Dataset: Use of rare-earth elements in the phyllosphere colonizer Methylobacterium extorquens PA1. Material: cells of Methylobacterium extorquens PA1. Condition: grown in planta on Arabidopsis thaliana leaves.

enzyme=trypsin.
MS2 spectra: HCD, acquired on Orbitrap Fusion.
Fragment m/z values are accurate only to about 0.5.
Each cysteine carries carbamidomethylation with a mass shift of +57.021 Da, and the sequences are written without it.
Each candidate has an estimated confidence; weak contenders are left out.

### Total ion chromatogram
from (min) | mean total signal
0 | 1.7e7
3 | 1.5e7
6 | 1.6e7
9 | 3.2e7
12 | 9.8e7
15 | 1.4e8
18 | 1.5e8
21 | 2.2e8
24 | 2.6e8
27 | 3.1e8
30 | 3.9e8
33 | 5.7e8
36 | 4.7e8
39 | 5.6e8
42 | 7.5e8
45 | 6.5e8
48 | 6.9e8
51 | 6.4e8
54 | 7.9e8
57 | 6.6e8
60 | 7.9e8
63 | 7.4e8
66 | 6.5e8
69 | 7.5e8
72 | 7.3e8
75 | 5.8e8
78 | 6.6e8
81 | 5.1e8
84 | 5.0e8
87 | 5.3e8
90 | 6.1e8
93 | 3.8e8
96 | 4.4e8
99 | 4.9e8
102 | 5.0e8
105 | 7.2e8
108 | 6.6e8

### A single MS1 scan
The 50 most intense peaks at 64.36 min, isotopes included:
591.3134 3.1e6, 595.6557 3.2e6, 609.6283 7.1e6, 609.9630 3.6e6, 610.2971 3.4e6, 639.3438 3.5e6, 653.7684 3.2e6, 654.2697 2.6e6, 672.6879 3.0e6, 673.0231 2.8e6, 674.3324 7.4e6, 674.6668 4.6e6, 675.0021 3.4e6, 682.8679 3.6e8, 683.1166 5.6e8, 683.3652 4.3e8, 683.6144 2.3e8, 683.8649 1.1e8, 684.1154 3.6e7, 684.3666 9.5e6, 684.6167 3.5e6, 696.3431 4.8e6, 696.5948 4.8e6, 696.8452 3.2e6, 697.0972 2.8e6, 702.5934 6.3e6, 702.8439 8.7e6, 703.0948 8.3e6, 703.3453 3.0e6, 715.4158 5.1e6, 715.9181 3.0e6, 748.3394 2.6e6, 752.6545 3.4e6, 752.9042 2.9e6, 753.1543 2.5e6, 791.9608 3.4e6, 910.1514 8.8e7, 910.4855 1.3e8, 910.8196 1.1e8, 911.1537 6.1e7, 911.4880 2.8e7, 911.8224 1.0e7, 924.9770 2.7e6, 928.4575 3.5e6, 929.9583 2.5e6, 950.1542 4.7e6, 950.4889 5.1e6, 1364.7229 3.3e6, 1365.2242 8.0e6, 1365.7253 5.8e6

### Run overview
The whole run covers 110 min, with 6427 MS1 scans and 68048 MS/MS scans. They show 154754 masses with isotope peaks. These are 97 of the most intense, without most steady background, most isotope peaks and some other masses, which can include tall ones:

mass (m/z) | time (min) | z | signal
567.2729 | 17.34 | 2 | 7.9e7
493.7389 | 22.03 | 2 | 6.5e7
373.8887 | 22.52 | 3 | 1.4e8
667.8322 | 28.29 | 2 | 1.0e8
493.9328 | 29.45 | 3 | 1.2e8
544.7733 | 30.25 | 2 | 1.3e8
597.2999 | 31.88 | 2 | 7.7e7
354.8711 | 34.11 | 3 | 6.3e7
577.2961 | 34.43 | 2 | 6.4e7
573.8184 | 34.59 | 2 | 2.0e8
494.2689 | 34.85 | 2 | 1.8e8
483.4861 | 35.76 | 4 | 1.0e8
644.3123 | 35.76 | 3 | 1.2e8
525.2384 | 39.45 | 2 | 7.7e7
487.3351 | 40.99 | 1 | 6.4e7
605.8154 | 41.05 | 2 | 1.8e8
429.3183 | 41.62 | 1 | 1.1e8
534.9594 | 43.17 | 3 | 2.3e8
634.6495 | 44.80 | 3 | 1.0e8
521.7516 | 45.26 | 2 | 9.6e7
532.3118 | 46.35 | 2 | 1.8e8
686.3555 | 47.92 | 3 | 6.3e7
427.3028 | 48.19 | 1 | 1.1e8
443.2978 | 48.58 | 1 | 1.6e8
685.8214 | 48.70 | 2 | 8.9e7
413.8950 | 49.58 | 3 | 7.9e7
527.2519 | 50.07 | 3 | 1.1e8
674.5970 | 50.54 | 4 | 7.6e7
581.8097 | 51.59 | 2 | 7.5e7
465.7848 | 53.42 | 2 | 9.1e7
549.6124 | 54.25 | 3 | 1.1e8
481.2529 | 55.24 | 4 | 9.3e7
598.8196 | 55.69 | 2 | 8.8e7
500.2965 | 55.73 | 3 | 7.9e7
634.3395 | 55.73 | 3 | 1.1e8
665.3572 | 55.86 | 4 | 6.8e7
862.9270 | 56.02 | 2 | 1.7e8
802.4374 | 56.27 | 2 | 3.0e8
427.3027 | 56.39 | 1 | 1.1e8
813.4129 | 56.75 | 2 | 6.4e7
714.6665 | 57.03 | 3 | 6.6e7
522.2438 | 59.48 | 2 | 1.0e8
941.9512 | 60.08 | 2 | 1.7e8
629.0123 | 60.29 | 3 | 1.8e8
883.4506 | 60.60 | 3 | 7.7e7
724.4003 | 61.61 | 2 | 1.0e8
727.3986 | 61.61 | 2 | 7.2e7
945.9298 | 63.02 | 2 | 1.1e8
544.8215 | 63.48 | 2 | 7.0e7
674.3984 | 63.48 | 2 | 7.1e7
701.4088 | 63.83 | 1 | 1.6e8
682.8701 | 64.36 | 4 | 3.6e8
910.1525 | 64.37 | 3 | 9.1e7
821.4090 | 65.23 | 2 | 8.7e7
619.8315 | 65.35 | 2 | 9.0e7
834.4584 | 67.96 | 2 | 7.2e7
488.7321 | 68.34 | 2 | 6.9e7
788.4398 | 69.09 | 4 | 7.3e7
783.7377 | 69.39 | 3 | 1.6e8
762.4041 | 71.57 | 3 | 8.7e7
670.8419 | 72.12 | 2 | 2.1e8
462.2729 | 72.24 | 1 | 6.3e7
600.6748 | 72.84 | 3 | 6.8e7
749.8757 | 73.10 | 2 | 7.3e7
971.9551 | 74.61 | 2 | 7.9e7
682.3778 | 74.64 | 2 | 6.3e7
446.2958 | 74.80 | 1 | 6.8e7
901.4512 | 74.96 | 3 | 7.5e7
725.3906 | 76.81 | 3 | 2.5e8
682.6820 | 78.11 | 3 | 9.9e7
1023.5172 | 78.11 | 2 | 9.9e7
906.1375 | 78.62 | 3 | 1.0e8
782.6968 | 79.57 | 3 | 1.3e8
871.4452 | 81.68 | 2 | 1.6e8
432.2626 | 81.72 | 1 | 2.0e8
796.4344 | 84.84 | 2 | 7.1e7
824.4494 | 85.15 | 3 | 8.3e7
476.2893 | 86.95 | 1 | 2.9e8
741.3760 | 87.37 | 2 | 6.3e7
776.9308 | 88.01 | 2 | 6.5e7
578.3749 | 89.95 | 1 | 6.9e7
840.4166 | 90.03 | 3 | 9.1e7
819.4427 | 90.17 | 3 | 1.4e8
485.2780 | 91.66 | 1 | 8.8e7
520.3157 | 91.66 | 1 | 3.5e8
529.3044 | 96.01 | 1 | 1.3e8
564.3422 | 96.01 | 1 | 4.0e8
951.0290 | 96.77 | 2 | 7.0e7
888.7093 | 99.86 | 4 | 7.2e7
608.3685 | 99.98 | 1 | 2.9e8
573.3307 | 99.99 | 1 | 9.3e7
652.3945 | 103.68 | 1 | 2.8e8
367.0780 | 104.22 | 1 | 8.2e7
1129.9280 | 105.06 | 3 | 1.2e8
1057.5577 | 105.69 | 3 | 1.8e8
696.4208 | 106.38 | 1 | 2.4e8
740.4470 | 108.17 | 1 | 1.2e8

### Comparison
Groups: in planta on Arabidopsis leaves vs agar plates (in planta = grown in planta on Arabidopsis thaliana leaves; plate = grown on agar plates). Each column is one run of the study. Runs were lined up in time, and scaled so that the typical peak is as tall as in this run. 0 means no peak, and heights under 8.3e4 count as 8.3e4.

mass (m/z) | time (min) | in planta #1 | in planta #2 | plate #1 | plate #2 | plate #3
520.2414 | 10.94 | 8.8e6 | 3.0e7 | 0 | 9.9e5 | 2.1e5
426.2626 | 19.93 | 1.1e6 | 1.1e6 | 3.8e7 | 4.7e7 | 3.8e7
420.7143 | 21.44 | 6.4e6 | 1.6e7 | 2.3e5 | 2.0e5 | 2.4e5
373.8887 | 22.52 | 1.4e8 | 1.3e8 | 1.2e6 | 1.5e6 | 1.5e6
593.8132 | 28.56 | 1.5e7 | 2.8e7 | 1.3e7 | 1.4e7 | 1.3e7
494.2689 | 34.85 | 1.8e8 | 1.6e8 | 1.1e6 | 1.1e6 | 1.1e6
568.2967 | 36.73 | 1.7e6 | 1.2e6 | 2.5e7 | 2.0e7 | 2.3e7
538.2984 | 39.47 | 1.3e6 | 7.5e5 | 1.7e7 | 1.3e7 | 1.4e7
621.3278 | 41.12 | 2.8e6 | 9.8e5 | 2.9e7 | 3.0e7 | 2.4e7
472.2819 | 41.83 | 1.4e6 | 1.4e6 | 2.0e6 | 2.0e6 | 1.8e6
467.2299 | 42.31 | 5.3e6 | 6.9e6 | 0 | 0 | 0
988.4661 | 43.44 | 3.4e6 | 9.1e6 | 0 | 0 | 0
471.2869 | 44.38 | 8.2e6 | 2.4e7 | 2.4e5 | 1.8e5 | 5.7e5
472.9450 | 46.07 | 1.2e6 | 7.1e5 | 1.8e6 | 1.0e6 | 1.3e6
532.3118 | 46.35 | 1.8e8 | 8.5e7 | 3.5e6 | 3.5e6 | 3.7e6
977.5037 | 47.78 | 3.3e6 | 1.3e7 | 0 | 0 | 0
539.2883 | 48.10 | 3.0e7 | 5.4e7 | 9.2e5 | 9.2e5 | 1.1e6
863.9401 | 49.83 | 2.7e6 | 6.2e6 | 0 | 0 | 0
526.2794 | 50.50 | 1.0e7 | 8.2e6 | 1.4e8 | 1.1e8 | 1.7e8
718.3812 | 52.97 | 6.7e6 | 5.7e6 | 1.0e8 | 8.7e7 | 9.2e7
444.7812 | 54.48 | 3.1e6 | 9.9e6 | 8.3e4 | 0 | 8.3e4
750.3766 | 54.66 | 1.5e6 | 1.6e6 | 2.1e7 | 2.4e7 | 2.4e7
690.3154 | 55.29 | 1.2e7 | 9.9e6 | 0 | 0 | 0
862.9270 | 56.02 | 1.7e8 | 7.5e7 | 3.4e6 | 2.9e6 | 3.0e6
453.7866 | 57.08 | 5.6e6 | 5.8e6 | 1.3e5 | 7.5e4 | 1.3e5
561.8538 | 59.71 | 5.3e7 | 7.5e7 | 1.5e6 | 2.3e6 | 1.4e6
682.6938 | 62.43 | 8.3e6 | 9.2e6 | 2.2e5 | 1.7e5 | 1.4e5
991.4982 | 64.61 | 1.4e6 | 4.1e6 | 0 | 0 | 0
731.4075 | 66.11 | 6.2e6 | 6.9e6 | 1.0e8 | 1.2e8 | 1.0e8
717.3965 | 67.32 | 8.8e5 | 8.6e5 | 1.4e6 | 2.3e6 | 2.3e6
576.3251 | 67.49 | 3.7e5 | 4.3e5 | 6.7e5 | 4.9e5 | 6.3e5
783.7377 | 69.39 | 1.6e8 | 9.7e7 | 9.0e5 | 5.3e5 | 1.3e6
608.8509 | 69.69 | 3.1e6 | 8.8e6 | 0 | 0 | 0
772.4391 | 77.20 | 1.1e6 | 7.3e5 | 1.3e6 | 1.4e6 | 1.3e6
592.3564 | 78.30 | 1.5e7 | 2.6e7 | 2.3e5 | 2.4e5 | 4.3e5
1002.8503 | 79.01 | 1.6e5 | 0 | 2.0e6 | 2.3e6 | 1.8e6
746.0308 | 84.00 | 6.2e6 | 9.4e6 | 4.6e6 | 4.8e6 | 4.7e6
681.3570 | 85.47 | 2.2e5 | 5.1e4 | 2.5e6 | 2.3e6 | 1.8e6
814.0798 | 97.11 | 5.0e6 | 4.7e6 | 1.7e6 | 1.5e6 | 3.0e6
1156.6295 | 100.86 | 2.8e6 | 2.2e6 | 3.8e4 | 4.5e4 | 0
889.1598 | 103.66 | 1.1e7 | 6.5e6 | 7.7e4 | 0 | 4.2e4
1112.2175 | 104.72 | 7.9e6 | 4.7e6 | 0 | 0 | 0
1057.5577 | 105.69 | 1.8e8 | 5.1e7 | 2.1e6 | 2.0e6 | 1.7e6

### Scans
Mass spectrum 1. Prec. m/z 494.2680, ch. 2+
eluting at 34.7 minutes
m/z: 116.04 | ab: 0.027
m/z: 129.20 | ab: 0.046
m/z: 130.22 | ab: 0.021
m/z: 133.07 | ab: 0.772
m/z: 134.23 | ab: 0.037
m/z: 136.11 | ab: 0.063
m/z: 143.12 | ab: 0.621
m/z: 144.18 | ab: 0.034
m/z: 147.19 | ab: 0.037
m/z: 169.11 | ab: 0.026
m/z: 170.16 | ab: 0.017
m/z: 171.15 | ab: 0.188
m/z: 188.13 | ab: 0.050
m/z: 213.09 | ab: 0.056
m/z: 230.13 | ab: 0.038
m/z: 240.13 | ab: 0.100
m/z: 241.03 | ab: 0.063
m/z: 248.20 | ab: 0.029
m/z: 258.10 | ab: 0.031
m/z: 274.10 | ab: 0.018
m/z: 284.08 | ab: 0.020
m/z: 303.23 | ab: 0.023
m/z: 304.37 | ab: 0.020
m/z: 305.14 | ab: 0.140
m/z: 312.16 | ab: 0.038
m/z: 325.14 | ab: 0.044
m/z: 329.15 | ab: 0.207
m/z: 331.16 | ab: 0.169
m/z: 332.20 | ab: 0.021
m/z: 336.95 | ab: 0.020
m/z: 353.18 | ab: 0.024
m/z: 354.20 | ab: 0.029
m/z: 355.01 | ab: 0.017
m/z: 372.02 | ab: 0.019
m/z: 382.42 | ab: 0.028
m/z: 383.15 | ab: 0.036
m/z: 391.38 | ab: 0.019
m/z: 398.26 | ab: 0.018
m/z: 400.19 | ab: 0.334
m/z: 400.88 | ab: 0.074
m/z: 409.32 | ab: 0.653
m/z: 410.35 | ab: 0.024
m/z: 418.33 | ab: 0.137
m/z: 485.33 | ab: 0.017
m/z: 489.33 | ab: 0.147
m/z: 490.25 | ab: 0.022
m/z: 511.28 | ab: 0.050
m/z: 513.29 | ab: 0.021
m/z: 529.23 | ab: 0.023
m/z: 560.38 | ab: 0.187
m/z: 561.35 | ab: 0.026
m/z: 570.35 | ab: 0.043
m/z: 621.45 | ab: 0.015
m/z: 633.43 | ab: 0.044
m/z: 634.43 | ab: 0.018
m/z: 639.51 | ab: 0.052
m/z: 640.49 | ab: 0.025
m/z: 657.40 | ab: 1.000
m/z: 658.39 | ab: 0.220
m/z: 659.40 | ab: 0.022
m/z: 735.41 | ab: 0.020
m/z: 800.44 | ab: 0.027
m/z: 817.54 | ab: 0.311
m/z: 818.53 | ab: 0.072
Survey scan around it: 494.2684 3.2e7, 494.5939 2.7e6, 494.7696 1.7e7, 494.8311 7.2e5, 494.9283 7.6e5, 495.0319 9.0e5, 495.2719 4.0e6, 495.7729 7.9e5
Sequence: GICPAALGTK (99%)
Protein: Putative PQQ-linked dehydrogenase (TK0001_4166, A0A2N9ATZ4, Methylorubrum extorquens)
Fragment assignments: 129.20: y1-H2O | 143.12: a2 | 147.19: y1 | 171.15: b2 | 230.13: y2-H2O | 248.20: y2 | 303.23: a3 | 305.14: y3 | 329.15: y7++ | 331.16: b3 | 409.32: y8++ | 418.33: y4 | 489.33: y5 | 490.25: y5 13C | 560.38: y6 | 561.35: y6 13C | 570.35: b6 | 639.51: y7-H2O | 657.40: y7 | 658.39: y7 13C | 800.44: y8-NH3 | 817.54: y8 | 818.53: y8 13C

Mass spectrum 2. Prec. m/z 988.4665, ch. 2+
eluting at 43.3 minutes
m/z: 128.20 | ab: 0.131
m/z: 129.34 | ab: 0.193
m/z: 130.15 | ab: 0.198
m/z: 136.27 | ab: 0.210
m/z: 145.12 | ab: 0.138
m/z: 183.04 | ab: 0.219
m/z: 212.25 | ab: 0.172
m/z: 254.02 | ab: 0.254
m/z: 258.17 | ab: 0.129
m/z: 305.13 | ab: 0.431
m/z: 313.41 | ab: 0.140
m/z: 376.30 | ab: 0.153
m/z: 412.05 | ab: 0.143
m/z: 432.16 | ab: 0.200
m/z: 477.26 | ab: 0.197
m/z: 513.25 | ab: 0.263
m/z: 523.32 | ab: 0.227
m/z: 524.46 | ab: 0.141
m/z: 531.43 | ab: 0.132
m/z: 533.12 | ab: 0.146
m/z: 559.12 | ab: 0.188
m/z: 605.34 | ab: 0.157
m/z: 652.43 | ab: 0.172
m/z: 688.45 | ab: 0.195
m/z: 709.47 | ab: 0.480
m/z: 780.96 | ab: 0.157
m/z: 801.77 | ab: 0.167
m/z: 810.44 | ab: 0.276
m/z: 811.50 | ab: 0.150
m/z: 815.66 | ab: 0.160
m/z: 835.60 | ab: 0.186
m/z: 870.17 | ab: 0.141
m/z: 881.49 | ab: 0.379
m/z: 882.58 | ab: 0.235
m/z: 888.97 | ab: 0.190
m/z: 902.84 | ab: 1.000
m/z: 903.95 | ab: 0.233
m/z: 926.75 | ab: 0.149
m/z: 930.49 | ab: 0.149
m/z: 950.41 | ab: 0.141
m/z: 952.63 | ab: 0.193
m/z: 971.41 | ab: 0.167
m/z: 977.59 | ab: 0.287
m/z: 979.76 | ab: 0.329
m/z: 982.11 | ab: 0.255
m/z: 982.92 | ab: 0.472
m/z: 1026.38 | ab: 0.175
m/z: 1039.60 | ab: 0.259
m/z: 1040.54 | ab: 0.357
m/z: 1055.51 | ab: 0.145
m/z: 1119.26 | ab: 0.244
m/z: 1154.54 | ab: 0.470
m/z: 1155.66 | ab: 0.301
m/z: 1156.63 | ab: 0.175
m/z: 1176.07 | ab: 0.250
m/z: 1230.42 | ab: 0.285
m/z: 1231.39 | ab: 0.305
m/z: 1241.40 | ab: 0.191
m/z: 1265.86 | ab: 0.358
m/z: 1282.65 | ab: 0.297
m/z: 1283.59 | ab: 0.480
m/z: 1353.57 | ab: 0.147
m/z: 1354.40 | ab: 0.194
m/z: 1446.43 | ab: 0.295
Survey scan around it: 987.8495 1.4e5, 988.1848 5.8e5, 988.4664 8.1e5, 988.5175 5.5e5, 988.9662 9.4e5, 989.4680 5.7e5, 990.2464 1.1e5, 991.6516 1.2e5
Sequence: VTATGTYQDSAATGEFAGTK (99%)
Protein: DUF3224 domain-containing protein (BK022_11170, A0A1S1P5R9, Methylorubrum extorquens)
Fragment assignments: 130.15: y1-NH3 | 136.27: Y immonium | 305.13: y3 | 376.30: y4 | 513.25: b6-H2O | 523.32: y5 | 531.43: b6 | 652.43: y6 | 709.47: y7 | 810.44: y8 | 811.50: y8 13C | 881.49: y9 | 882.58: y9 13C | 952.63: y10 | 979.76: p-H2O++ | 1039.60: y11 | 1154.54: y12 | 1155.66: y12 13C | 1282.65: y13

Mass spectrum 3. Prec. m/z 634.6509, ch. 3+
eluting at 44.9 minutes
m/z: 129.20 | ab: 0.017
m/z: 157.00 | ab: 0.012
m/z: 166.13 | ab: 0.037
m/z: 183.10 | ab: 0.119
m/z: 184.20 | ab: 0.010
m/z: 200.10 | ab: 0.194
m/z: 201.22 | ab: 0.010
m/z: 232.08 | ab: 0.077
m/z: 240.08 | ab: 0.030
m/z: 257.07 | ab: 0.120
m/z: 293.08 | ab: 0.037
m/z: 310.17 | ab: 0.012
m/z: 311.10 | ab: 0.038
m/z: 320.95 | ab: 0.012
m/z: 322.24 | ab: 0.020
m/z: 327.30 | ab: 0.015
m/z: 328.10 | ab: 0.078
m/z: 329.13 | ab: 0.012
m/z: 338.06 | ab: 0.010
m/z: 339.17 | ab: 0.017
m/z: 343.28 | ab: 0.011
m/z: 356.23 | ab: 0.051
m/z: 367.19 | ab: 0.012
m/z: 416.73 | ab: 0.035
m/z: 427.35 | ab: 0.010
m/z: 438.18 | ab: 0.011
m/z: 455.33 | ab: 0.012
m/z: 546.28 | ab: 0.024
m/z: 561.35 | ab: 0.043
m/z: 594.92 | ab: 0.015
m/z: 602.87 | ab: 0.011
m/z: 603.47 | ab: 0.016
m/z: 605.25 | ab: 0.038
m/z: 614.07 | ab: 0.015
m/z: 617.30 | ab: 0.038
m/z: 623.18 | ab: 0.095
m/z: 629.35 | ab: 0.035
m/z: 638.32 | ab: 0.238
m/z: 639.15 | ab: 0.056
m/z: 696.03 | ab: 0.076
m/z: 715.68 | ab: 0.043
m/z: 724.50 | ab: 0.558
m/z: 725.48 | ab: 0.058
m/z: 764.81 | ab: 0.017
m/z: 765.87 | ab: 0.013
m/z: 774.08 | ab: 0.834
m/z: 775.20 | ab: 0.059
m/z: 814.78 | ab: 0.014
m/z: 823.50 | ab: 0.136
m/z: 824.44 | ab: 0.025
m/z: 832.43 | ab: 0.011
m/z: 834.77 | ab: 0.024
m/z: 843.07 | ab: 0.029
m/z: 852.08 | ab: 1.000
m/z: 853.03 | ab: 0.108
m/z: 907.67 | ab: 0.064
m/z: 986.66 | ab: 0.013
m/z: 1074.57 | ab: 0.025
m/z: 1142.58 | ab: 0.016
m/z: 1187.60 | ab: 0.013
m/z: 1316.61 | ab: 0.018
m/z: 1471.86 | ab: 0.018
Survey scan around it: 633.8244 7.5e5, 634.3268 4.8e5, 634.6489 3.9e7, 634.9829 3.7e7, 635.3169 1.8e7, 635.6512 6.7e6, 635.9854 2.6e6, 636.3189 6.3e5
Sequence: AQGVVGDALGSDRDSLEGR (99%)
Protein: CsbD-like domain-containing protein (BK022_13120, A0A1S1P3S1, Methylorubrum extorquens)
Fragment assignments: 183.10: b2-NH3 | 200.10: b2 | 232.08: y2 | 240.08: b3-NH3 | 257.07: b3 | 328.10: a4 | 356.23: b4 | 416.73: y7++ | 546.28: y10++ | 561.35: y5 | 629.35: y12-H2O++ | 638.32: y12++ | 696.03: y13++ | 724.50: y14++ | 774.08: y15++ | 823.50: y16++ | 843.07: y17-H2O++ | 852.08: y17++ | 1074.57: y10-NH3

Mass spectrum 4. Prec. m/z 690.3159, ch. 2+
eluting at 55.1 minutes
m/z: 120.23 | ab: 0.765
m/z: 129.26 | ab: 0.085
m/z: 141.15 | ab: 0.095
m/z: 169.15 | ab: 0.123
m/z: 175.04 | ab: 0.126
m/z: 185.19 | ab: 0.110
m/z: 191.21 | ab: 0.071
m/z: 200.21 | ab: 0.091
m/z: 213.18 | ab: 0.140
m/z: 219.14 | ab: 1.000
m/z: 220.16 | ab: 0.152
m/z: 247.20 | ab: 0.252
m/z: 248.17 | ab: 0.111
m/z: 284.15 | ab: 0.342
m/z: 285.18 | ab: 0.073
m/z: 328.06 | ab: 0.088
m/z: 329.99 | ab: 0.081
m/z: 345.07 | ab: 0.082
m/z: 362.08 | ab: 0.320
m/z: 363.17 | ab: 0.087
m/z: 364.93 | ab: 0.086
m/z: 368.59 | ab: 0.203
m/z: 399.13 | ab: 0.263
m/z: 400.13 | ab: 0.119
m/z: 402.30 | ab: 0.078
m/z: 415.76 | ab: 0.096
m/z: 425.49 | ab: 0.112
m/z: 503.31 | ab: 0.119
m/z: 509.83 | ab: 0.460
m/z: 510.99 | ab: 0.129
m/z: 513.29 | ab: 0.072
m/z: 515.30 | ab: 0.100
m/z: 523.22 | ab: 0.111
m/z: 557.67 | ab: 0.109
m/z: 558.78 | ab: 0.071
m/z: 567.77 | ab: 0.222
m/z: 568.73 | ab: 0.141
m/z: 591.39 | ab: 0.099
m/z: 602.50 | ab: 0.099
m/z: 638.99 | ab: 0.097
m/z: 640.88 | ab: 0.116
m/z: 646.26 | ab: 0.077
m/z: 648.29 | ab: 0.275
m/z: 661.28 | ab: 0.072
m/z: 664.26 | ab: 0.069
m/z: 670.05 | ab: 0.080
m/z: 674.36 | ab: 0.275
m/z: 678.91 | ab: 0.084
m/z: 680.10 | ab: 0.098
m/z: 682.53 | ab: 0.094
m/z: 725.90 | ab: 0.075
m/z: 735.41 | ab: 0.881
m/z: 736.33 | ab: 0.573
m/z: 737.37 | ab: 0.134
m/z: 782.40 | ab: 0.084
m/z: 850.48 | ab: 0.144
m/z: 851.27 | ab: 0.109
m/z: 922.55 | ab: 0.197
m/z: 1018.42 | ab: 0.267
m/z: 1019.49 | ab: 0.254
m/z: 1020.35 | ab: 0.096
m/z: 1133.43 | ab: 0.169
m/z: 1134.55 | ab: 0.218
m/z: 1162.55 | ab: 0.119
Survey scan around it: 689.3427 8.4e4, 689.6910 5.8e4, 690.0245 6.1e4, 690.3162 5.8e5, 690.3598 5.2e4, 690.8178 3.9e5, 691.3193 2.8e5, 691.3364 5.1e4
Sequence: FVDPADPDNFSR (99%)
Protein: O-acetylhomoserine/O-acetylserine sulfhydrylase (Mchl_3654, B7KWB7, Methylorubrum extorquens)
Fragment assignments: 175.04: y1 | 219.14: a2 | 247.20: b2 | 362.08: b3 | 363.17: b3 13C | 509.83: y9++ | 513.29: b5-NH3 | 523.22: y4 | 735.41: y6 | 850.48: y7 | 1018.42: y9 | 1133.43: y10

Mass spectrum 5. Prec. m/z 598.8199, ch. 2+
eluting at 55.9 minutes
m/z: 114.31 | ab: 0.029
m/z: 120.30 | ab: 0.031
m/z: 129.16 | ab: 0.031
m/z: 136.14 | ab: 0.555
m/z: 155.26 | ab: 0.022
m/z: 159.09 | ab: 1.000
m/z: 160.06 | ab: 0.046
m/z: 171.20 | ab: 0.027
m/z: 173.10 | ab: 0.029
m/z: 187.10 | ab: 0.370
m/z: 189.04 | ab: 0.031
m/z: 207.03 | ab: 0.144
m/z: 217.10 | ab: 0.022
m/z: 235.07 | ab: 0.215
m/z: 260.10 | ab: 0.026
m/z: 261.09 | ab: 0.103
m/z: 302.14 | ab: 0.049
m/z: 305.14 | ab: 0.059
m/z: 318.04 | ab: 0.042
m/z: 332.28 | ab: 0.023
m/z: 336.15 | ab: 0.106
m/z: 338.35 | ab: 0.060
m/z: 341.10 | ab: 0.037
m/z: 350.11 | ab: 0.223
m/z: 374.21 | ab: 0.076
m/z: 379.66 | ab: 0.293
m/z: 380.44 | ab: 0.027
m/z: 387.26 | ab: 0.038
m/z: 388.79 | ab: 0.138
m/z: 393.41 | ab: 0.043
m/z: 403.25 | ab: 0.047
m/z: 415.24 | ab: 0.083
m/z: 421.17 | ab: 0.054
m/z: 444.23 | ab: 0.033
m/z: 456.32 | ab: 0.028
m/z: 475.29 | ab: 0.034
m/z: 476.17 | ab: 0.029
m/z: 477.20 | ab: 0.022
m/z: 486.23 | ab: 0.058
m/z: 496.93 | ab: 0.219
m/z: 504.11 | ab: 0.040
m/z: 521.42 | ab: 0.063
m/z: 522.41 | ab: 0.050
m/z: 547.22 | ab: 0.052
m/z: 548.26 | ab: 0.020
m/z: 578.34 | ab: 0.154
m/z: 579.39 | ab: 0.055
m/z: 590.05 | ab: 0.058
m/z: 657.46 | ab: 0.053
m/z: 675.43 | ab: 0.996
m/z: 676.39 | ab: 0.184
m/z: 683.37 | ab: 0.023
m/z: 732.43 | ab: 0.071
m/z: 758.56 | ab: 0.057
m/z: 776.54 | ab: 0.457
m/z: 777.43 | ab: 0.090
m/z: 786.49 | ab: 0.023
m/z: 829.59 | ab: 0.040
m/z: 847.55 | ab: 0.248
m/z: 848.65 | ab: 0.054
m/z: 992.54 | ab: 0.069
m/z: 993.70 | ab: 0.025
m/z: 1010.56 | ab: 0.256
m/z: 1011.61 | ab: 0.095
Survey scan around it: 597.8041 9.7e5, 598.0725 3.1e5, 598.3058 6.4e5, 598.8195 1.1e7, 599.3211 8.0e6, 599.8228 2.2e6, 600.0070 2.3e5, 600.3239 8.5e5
Sequence: SVYATPGFLGGK (99%)
Protein: Dehydrogenase (BK022_18175, A0A1S1P2Q2, Methylorubrum extorquens)
Fragment assignments: 120.30: F immonium | 129.16: y1-H2O | 136.14: Y immonium | 159.09: a2 | 187.10: b2 | 261.09: y3 | 332.28: b3-H2O | 350.11: b3 | 374.21: y4 | 379.66: y8-H2O++ | 388.79: y8++ | 403.25: b4-H2O | 415.24: y9-H2O++ | 421.17: b4 | 496.93: y10-H2O++ | 521.42: y5 | 578.34: y6 | 579.39: y6 13C | 675.43: y7 | 758.56: y8-H2O | 776.54: y8 | 777.43: y8 13C | 829.59: y9-H2O | 847.55: y9 | 848.65: y9 13C | 992.54: y10-H2O | 1010.56: y10 | 1011.61: y10 13C

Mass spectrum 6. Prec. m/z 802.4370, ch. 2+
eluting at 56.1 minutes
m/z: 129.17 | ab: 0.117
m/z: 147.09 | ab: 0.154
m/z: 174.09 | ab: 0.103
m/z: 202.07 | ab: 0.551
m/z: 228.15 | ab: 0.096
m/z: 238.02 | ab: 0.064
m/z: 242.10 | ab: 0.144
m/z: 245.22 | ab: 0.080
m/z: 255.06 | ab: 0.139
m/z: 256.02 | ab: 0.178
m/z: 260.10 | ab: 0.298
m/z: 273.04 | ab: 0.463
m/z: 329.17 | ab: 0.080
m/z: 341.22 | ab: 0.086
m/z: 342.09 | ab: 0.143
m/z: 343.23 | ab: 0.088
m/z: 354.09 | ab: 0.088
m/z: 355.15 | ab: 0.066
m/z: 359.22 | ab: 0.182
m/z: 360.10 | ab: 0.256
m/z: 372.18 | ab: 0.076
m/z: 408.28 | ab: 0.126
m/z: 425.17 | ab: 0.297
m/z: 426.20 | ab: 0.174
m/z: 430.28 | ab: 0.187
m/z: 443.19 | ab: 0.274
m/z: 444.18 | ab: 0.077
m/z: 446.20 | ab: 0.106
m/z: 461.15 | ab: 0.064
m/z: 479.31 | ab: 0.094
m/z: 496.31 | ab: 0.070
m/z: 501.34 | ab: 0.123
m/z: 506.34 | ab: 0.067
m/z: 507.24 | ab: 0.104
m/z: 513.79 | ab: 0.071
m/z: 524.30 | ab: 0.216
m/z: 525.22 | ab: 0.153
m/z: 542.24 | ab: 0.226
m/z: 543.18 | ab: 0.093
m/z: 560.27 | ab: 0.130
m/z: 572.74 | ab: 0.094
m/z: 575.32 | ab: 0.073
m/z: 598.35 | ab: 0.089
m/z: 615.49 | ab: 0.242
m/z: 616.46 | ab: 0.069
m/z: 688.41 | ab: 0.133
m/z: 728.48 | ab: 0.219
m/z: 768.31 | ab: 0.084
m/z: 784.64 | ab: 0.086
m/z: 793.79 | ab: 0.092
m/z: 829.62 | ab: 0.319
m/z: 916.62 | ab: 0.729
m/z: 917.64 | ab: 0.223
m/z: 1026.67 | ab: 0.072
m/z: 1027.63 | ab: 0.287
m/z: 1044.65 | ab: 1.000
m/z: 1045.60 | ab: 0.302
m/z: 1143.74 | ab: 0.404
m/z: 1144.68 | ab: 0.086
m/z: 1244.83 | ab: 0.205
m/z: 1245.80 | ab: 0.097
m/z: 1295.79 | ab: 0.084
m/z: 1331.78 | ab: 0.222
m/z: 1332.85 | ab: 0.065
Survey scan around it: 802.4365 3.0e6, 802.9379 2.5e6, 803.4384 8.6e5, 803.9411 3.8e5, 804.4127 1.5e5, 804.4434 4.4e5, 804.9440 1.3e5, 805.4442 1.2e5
Sequence: NSASTVQSTLNAAVLK (99%)
Protein: Phasin (KEC54_12575, A0AAX3WLM2, Methylorubrum extorquens)
Fragment assignments: 129.17: y1-H2O | 147.09: y1 | 174.09: a2 | 202.07: b2 | 242.10: y2-H2O | 245.22: a3 | 255.06: b3-H2O | 256.02: b3-NH3 | 260.10: y2 | 273.04: b3 | 341.22: y3-H2O | 342.09: b4-H2O | 359.22: y3 | 360.10: b4 | 430.28: y4 | 443.19: b5-H2O | 461.15: b5 | 501.34: y5 | 513.79: y10-H2O++ | 542.24: b6-H2O | 560.27: b6 | 598.35: y6-NH3 | 615.49: y6 | 616.46: y6 13C | 688.41: b7 | 728.48: y7 | 829.62: y8 | 916.62: y9 | 917.64: y9 13C | 1026.67: y10-H2O | 1027.63: y10-NH3 | 1044.65: y10 | 1045.60: y10 13C | 1143.74: y11 | 1144.68: y11 13C | 1244.83: y12 | 1245.80: y12 13C | 1331.78: y13 | 1332.85: y13 13C

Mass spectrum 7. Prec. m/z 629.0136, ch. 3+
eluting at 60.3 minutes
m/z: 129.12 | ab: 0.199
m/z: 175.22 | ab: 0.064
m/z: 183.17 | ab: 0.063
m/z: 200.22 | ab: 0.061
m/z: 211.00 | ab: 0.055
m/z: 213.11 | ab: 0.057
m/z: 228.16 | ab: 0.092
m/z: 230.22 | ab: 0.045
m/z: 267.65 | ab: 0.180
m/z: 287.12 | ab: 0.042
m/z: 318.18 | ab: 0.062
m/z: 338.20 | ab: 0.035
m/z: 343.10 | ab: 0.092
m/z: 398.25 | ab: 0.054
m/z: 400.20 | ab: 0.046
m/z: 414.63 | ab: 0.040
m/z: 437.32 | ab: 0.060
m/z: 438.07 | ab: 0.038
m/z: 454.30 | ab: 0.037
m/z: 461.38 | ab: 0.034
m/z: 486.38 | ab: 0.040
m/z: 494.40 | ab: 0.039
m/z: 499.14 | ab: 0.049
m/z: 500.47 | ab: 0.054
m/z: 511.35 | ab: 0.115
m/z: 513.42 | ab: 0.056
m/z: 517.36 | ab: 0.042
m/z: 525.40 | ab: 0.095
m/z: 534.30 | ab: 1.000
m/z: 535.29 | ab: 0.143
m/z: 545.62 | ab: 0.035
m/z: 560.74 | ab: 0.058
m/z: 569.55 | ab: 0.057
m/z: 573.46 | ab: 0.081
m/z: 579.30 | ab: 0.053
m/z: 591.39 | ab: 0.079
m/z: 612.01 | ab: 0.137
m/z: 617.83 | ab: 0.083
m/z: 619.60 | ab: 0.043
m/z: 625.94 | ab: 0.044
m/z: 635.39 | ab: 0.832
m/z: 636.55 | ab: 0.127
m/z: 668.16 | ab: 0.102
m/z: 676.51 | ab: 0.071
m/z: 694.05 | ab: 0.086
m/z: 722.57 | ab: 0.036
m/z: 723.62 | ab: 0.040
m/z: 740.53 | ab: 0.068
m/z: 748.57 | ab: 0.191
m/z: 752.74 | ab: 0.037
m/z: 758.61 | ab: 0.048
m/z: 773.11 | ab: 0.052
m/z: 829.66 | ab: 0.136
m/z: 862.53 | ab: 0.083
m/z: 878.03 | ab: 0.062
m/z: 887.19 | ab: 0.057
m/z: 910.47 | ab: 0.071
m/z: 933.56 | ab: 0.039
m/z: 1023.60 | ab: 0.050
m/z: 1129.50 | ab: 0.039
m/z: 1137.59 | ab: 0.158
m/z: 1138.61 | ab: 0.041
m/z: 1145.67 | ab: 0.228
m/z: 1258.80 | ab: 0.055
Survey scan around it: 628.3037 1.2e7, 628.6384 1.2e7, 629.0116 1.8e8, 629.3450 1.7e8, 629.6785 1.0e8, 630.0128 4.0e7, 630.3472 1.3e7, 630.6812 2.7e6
Sequence: LNDGVKLPDANITPVYR (99%)
Protein: Phosphate-binding protein PstS (Mchl_5180, B7KV03, Methylorubrum extorquens)
Fragment assignments: 175.22: y1 | 200.22: a2 | 228.16: b2 | 267.65: y4++ | 318.18: y5++ | 338.20: y2 | 343.10: b3 | 400.20: b4 | 437.32: y3 | 517.36: y4-NH3 | 534.30: y4 | 535.29: y4 13C | 569.55: b11++ | 573.46: y10++ | 625.94: b12++ | 635.39: y5 | 636.55: y5 13C | 676.51: b13++ | 694.05: y12++ | 740.53: b7 | 748.57: y6 | 829.66: y15++ | 862.53: y7 | 933.56: y8 | 1023.60: b10 | 1137.59: b11 | 1138.61: b11 13C | 1145.67: y10 | 1258.80: y11

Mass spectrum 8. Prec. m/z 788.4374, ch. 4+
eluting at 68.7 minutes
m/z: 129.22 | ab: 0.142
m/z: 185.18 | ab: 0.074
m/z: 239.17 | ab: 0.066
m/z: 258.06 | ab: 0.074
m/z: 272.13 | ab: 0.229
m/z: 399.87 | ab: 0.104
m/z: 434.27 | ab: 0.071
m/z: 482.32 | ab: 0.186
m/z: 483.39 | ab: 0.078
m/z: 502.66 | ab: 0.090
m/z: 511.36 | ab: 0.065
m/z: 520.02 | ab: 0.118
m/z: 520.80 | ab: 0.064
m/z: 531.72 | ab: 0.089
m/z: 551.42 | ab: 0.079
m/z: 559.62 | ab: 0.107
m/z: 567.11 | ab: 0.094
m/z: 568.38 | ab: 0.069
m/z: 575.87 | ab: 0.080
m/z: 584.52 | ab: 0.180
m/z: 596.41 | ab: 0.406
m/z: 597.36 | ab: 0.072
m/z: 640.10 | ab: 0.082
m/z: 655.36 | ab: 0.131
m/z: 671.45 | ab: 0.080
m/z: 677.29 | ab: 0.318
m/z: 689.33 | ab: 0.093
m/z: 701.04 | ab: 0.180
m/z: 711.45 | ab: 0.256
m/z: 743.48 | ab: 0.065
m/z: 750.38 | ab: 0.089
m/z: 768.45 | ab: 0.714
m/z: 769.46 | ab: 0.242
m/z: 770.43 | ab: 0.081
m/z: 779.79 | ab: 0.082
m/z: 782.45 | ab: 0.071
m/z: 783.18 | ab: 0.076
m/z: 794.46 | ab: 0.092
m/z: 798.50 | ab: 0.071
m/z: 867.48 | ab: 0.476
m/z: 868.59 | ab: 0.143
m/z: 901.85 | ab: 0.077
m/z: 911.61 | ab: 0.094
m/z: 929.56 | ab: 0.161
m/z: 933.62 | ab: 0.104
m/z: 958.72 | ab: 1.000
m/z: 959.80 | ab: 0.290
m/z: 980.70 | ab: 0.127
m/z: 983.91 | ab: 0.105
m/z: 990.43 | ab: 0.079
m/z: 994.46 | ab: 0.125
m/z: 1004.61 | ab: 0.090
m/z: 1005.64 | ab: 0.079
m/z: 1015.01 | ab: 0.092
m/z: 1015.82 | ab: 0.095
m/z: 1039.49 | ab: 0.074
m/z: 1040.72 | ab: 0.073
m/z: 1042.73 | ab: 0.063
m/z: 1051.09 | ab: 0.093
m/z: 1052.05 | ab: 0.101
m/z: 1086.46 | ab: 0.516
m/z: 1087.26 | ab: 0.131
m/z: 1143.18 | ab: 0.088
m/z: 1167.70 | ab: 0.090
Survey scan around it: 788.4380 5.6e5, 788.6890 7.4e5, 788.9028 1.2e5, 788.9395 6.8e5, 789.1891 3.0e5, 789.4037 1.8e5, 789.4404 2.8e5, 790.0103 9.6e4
Sequence: AASGTKPNALQQPLKPSPELAAIVGDNPLPR (99%)
Protein: DM2 domain-containing protein (BK022_22630, A0A1S1P1F2, Methylorubrum extorquens)
Fragment assignments: 272.13: y2 | 399.87: b9++ | 434.27: y8++ | 482.32: y4 | 483.39: y4 13C | 584.52: b12++ | 596.41: y5 | 597.36: y5 13C | 677.29: b20+++ | 689.33: b14++ | 701.04: b21+++ | 711.45: y6 | 750.38: y7-H2O | 768.45: y7 | 769.46: y7 13C | 798.50: b9 | 867.48: y8 | 868.59: y8 13C | 911.61: b10 | 958.72: b19++ | 980.70: y9 | 1015.01: b20++ | 1039.49: b11 | 1086.46: b22++ | 1167.70: b12

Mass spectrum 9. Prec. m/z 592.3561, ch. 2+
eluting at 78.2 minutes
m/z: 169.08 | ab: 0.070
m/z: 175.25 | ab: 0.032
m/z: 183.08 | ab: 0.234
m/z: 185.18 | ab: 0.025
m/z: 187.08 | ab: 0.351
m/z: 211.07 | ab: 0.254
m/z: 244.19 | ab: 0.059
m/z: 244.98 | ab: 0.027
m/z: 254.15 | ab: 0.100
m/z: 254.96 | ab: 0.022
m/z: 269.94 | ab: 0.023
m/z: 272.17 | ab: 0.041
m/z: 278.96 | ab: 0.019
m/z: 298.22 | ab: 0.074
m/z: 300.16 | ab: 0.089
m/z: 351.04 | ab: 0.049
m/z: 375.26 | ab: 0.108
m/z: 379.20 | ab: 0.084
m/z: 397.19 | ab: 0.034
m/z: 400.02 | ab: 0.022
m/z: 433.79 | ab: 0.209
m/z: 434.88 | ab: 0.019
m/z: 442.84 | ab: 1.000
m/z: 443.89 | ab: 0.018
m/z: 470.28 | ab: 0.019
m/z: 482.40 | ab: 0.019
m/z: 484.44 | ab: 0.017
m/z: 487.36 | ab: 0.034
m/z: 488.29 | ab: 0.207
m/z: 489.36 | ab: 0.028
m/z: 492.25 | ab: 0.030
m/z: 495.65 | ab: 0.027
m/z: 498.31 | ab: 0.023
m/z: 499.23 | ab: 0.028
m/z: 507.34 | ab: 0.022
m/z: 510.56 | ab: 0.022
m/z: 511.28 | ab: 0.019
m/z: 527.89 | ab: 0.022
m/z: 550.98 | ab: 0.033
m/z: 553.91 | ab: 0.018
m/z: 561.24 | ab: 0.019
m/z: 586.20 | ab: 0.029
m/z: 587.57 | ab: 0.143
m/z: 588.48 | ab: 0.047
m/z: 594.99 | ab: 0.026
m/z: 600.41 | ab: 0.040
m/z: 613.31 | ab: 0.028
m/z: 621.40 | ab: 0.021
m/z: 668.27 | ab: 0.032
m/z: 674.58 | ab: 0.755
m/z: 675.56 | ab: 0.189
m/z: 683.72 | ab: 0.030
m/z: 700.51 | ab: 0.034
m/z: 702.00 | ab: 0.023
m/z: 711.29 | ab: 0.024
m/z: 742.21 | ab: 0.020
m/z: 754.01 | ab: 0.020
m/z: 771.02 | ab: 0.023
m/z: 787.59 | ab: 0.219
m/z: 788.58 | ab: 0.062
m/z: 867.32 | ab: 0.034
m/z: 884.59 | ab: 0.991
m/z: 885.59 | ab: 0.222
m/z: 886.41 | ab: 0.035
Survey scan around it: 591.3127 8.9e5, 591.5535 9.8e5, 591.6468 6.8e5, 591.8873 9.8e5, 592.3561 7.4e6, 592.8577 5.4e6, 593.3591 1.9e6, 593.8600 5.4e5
Sequence: EGIPLSVISLR (99%)
Protein: Uncharacterized protein (KEC54_02110, A0A2N9AZ19, Methylorubrum extorquens)
Fragment assignments: 169.08: b2-H2O | 175.25: y1 | 187.08: b2 | 272.17: a3 | 300.16: b3 | 375.26: y3 | 379.20: b4-H2O | 397.19: b4 | 433.79: y8-H2O++ | 442.84: y8++ | 488.29: y4 | 489.36: y4 13C | 492.25: b5-H2O | 527.89: y10++ | 587.57: y5 | 588.48: y5 13C | 674.58: y6 | 675.56: y6 13C | 787.59: y7 | 788.58: y7 13C | 884.59: y8 | 885.59: y8 13C

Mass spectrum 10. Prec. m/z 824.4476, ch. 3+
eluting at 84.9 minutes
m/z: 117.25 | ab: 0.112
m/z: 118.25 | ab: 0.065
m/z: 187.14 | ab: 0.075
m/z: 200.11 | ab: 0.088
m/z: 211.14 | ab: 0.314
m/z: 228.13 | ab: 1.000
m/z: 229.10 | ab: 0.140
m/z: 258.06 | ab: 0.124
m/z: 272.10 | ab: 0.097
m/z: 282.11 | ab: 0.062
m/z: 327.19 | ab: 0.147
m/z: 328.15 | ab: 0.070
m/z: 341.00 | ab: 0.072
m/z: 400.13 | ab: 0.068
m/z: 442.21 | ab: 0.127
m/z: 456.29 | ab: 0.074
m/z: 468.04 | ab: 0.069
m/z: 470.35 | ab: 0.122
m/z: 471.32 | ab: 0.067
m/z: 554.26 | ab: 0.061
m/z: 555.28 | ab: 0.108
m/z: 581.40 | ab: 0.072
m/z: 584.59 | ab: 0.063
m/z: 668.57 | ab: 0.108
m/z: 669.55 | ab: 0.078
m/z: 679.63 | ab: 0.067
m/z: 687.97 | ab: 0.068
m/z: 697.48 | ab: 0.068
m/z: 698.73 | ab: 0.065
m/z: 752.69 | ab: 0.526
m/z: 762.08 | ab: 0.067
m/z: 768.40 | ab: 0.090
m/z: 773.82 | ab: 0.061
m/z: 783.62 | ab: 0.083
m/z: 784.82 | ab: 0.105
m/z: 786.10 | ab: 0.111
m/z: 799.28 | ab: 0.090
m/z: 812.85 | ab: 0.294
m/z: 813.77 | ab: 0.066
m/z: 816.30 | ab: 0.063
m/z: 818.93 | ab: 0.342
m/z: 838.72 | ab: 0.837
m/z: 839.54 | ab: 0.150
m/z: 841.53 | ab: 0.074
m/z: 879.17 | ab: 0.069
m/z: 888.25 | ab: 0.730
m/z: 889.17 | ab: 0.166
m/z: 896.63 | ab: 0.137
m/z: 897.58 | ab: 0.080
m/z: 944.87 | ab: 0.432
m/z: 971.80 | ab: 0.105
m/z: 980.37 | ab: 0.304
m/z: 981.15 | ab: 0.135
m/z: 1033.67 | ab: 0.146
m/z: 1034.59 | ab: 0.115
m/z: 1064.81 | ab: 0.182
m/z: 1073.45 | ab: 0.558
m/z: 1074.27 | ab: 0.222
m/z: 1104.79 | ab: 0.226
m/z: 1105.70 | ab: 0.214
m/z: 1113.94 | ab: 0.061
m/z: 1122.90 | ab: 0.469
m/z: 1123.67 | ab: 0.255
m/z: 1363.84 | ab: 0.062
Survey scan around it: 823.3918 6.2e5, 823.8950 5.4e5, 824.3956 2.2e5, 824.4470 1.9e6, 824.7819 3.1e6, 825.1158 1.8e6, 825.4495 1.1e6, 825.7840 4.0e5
Sequence: VQVGEALVGDGNEVAHIDLIIGPR (99%)
Protein: 5,6,7,8-tetrahydromethanopterin hydro-lyase (Mchl_2169, B7KXE2, Methylorubrum extorquens)
Fragment assignments: 200.11: a2 | 211.14: b2-NH3 | 228.13: b2 | 272.10: y2 | 327.19: b3 | 442.21: y4 | 555.28: y5 | 668.57: y6 | 697.48: b7 | 752.69: y14++ | 768.40: a8 | 783.62: y7 | 838.72: y16++ | 879.17: y17-H2O++ | 888.25: y17++ | 896.63: y8 | 897.58: y8 13C | 944.87: y18++ | 980.37: y19++ | 1033.67: y9 | 1034.59: y9 13C | 1073.45: y21++ | 1104.79: y10 | 1122.90: y22++

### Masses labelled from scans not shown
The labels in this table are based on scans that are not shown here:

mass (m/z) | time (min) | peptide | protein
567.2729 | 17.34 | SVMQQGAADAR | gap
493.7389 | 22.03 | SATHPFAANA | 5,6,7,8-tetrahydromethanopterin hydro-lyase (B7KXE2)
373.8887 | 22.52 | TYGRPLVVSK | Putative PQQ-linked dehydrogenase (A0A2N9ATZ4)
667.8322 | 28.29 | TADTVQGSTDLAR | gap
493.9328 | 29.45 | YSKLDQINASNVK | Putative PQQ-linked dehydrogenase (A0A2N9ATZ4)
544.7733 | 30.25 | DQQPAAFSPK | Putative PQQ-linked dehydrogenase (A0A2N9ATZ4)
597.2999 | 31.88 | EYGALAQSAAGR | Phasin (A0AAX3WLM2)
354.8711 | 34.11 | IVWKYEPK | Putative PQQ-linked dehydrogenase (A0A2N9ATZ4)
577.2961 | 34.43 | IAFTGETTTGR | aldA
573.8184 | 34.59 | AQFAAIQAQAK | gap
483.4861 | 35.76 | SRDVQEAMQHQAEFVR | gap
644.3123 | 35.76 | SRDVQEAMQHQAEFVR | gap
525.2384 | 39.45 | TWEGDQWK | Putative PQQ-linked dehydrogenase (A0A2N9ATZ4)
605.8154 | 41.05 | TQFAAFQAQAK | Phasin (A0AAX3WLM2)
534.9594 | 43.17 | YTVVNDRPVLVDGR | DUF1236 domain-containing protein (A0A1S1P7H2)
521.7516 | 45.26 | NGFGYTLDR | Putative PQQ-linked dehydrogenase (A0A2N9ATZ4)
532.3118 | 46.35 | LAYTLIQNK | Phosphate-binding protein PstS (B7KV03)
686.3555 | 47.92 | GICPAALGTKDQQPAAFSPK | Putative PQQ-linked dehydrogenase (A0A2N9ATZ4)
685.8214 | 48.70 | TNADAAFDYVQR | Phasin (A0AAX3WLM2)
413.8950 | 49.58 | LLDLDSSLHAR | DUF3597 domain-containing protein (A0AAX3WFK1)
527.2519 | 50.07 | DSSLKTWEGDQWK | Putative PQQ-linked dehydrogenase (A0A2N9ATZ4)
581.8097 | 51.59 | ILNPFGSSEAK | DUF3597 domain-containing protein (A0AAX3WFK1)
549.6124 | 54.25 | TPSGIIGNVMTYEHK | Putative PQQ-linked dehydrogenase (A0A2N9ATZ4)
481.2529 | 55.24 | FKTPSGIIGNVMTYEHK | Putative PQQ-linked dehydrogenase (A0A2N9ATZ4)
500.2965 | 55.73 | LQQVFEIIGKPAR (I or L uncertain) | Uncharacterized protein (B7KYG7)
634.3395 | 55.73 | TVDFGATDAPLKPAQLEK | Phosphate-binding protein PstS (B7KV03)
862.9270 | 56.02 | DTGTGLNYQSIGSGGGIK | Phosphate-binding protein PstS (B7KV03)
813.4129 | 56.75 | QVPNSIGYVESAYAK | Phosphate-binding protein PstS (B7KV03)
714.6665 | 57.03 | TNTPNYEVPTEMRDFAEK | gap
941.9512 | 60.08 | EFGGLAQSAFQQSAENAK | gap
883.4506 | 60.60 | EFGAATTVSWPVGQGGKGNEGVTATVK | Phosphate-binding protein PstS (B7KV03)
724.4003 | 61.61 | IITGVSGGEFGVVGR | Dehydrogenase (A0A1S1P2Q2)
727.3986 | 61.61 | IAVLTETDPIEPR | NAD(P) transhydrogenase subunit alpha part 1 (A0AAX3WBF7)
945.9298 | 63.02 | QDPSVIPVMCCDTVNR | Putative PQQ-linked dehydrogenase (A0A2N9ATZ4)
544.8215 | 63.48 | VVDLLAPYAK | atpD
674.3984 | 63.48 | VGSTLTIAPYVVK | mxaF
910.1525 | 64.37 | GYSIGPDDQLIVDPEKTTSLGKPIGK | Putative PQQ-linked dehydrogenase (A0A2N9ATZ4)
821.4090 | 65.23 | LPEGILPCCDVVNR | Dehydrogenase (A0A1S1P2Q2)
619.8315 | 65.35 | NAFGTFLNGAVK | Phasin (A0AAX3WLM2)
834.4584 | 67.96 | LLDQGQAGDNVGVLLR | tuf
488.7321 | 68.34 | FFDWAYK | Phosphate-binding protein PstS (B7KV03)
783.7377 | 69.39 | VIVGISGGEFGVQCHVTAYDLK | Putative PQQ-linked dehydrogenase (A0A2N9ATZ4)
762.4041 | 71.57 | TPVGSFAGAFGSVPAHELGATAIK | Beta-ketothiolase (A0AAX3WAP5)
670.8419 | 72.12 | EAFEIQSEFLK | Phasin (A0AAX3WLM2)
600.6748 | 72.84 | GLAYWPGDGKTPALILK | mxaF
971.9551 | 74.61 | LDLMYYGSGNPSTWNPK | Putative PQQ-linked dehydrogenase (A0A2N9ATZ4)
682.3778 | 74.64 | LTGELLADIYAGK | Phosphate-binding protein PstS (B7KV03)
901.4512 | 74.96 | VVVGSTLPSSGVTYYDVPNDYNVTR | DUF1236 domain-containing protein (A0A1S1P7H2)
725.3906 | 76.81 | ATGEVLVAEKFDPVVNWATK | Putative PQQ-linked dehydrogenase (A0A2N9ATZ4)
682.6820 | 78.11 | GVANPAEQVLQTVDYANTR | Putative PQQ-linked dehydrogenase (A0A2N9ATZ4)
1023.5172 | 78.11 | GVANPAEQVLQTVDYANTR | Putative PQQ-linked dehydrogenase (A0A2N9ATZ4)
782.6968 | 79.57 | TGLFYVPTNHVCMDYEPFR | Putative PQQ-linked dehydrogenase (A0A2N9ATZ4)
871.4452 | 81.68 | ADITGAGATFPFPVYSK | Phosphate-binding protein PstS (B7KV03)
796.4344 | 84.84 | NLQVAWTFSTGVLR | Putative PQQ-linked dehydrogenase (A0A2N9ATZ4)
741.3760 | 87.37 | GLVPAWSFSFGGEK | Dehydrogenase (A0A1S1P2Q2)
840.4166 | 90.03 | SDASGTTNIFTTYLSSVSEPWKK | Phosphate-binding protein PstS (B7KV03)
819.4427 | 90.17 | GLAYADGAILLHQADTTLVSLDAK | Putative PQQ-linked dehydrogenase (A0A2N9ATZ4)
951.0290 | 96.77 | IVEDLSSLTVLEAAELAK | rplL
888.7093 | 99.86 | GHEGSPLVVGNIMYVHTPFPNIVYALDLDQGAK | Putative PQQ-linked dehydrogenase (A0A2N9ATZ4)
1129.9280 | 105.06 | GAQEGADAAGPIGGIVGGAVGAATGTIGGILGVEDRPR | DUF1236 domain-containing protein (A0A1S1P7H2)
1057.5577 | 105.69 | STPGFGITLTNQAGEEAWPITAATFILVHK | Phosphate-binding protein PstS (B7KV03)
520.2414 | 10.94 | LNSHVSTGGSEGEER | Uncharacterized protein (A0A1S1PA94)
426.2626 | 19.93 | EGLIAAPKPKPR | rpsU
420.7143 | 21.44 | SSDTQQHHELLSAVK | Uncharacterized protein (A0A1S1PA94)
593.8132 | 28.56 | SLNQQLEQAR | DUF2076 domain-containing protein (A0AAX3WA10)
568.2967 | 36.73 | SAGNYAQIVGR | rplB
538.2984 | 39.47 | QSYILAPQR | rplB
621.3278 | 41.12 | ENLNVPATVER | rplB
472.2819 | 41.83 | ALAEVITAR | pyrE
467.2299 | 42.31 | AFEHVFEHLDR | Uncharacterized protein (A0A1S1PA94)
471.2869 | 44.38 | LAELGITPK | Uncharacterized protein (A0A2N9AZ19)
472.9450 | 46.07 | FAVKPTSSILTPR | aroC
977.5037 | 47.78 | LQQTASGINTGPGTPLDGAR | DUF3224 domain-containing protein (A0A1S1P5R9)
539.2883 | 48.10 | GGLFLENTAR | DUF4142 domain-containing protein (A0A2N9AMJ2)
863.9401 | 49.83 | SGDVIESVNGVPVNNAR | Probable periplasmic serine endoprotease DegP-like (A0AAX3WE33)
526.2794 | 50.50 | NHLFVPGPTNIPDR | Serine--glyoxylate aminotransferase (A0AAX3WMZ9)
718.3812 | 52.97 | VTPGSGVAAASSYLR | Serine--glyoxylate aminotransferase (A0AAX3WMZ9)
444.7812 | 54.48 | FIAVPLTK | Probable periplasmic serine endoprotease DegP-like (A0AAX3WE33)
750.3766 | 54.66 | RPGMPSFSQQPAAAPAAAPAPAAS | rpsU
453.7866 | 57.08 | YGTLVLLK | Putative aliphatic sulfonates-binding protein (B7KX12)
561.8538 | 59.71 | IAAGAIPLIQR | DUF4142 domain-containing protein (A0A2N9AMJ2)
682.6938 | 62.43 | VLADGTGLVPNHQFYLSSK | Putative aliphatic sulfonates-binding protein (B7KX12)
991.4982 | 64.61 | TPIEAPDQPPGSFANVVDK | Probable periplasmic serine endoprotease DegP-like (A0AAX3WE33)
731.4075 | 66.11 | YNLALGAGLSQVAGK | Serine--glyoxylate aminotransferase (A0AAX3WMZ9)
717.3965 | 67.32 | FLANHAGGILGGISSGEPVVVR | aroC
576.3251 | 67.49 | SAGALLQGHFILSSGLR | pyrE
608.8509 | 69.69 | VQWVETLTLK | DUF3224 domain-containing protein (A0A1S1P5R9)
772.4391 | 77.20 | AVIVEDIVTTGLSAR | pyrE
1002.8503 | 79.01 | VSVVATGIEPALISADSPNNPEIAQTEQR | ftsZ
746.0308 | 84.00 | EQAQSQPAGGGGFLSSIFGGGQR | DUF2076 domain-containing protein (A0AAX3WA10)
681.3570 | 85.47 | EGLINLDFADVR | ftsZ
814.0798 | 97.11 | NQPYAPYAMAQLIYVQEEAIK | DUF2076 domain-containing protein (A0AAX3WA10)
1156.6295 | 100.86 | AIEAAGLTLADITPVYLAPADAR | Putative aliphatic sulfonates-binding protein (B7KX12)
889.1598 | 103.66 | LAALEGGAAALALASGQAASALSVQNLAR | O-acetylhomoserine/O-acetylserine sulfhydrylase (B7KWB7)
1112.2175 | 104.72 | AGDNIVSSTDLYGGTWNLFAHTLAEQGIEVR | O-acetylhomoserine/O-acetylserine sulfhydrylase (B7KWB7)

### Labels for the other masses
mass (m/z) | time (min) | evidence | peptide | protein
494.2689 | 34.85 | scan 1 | GICPAALGTK | Putative PQQ-linked dehydrogenase (A0A2N9ATZ4)
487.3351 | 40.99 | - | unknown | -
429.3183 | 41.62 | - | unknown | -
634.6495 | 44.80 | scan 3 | AQGVVGDALGSDRDSLEGR | CsbD-like domain-containing protein (A0A1S1P3S1)
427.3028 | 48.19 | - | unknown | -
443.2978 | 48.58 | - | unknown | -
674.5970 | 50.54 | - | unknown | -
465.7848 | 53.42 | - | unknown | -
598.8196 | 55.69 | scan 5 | SVYATPGFLGGK | Dehydrogenase (A0A1S1P2Q2)
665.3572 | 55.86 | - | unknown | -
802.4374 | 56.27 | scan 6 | NSASTVQSTLNAAVLK | Phasin (A0AAX3WLM2)
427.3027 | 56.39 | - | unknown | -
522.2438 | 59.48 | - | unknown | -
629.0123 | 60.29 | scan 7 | LNDGVKLPDANITPVYR | Phosphate-binding protein PstS (B7KV03)
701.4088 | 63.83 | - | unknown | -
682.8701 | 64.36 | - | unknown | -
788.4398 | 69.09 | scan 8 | AASGTKPNALQQPLKPSPELAAIVGDNPLPR | DM2 domain-containing protein (A0A1S1P1F2)
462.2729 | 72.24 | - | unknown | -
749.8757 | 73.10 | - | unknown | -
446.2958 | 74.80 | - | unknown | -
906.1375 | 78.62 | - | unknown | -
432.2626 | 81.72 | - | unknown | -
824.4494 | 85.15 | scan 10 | VQVGEALVGDGNEVAHIDLIIGPR | 5,6,7,8-tetrahydromethanopterin hydro-lyase (B7KXE2)
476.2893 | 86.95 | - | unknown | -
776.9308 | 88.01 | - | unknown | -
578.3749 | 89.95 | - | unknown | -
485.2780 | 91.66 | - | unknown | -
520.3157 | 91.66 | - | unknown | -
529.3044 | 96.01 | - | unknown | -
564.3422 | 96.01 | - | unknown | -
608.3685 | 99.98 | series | probably an ethoxylated polymer, one of a series 44.026 Da apart in neutral mass | -
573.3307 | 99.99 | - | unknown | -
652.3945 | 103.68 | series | probably an ethoxylated polymer, one of a series 44.026 Da apart in neutral mass | -
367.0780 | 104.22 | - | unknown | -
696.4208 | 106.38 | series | probably an ethoxylated polymer, one of a series 44.026 Da apart in neutral mass | -
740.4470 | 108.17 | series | probably an ethoxylated polymer, one of a series 44.026 Da apart in neutral mass | -
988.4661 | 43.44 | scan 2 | VTATGTYQDSAATGEFAGTK | DUF3224 domain-containing protein (A0A1S1P5R9)
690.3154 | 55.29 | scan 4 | FVDPADPDNFSR | O-acetylhomoserine/O-acetylserine sulfhydrylase (B7KWB7)
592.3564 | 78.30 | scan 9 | EGIPLSVISLR | Uncharacterized protein (A0A2N9AZ19)

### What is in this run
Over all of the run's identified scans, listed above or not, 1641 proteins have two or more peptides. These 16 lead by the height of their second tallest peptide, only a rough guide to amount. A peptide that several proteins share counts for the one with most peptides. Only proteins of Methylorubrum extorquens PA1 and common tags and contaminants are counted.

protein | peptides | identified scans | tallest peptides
Phasin (KEC54_12575, A0AAX3WLM2, Methylorubrum extorquens) | 14 | 54 | 3.0e8 2.1e8 1.8e8
Putative PQQ-linked dehydrogenase (TK0001_4166, A0A2N9ATZ4, Methylorubrum extorquens) | 61 | 428 | 2.5e8 1.8e8 1.6e8
Phosphate-binding protein PstS (Mchl_5180, B7KV03, Methylorubrum extorquens) | 42 | 172 | 1.8e8 1.8e8 1.8e8
Granule-associated protein (gap, A0A1S1P557, Methylorubrum extorquens) | 24 | 148 | 2.0e8 1.7e8 1.2e8
DUF1236 domain-containing protein (BK022_06895, A0A1S1P7H2, Methylorubrum extorquens) | 6 | 36 | 2.3e8 1.2e8 7.5e7
Dehydrogenase (BK022_18175, A0A1S1P2Q2, Methylorubrum extorquens) | 50 | 143 | 1.0e8 8.8e7 8.7e7
DUF3597 domain-containing protein (KEC54_25235, A0AAX3WFK1, Methylorubrum extorquens) | 6 | 17 | 7.9e7 7.5e7 3.4e7
Methanol dehydrogenase, alpha subunit (mxaF, A0A1P8QPB7, Methylorubrum extorquens) | 59 | 168 | 7.1e7 6.8e7 4.8e7
5,6,7,8-tetrahydromethanopterin hydro-lyase (Mchl_2169, B7KXE2, Methylorubrum extorquens) | 12 | 93 | 8.3e7 6.5e7 3.6e7
Elongation factor Tu (tuf, A0AAX3WDS1, Methylorubrum extorquens) | 28 | 96 | 7.2e7 6.3e7 4.5e7
Aldehyde dehydrogenase (aldA, A0A1S1P1Q5, Methylorubrum extorquens) | 33 | 101 | 6.4e7 5.8e7 5.0e7
Beta-ketothiolase (KEC54_19050, A0AAX3WAP5, Methylorubrum extorquens) | 27 | 100 | 8.7e7 5.3e7 4.5e7
NAD(P) transhydrogenase subunit alpha part 1 (KEC54_15500, A0AAX3WBF7, Methylorubrum extorquens) | 34 | 127 | 7.2e7 4.9e7 3.9e7
ATP synthase subunit alpha (atpA, A9W2R3, Methylorubrum extorquens) | 43 | 117 | 4.9e7 4.7e7 4.6e7
Exopolysaccharide production protein YjbE (BK022_15175, A0A1S1P7Y3, Methylorubrum extorquens) | 7 | 74 | 4.9e7 4.7e7 2.5e7
DUF4142 domain-containing protein (TK0001_0432, A0A2N9AI62, Methylorubrum extorquens) | 9 | 19 | 4.7e7 4.7e7 1.7e7

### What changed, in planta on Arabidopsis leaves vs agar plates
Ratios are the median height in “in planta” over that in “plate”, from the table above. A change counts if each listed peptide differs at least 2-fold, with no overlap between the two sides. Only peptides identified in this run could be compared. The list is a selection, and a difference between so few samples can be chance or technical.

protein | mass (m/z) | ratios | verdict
Putative PQQ-linked dehydrogenase (TK0001_4166, A0A2N9ATZ4, Methylorubrum extorquens) | 494.2689, 783.7377, 373.8887 | 150, 140, 90 | more in in planta
O-acetylhomoserine/O-acetylserine sulfhydrylase (Mchl_3654, B7KWB7, Methylorubrum extorquens) | 690.3154, 889.1598, 1112.2175 | over 130, over 110, over 76 | more in in planta
Uncharacterized protein (KEC54_02110, A0A2N9AZ19, Methylorubrum extorquens) | 592.3564, 471.2869 | 85, 67 | more in in planta
DUF3224 domain-containing protein (BK022_11170, A0A1S1P5R9, Methylorubrum extorquens) | 988.4661, 977.5037, 608.8509 | over 75, over 98, over 72 | more in in planta, not detected in plate
Uncharacterized protein (BK022_04905, A0A1S1PA94, Methylorubrum extorquens) | 520.2414, 420.7143, 467.2299 | 92, 49, over 73 | more in in planta
Probable periplasmic serine endoprotease DegP-like (KEC54_21615, A0AAX3WE33, Methylorubrum extorquens) | 444.7812, 863.9401, 991.4982 | 78, over 54, over 33 | more in in planta
DUF4142 domain-containing protein (TK0001_1768, A0A2N9AMJ2, Methylorubrum extorquens) | 561.8538, 539.2883 | 43, 46 | more in in planta
Putative aliphatic sulfonates-binding protein (Mchl_3718, B7KX12, Methylorubrum extorquens) | 682.6938, 453.7866, 1156.6295 | 51, 44, over 30 | more in in planta
Phosphate-binding protein PstS (Mchl_5180, B7KV03, Methylorubrum extorquens) | 532.3118, 1057.5577, 862.9270 | 38, 58, 41 | more in in planta
DUF2076 domain-containing protein (KEC54_16100, A0AAX3WA10, Methylorubrum extorquens) | 593.8132, 746.0308, 814.0798 | 1.7, 1.7, 2.9 | not clearly different
Orotate phosphoribosyltransferase (pyrE, A9VYY9, Methylorubrum extorquens) | 472.2819, 772.4391, 576.3251 | 0.7, 0.7, 0.63 | not clearly different
Chorismate synthase (aroC, A9W6U7, Methylorubrum extorquens) | 472.9450, 717.3965 | 0.73, 0.38 | not clearly different
Serine--glyoxylate aminotransferase (KEC54_10185, A0AAX3WMZ9, Methylorubrum extorquens) | 526.2794, 718.3812, 731.4075 | 0.065, 0.067, 0.066 | less in in planta
Large ribosomal subunit protein uL2 (rplB, A9W4Q4, Methylorubrum extorquens) | 621.3278, 568.2967, 538.2984 | 0.065, 0.063, 0.073 | less in in planta
Cell division protein FtsZ (ftsZ, A0AAX3WBU7, Methylorubrum extorquens) | 681.3570, 1002.8503 | 0.066, under 0.061 | less in in planta
Small ribosomal subunit protein bS21 (rpsU, A0A2N9ALY4, Methylorubrum extorquens) | 750.3766, 426.2626 | 0.065, 0.029 | less in in planta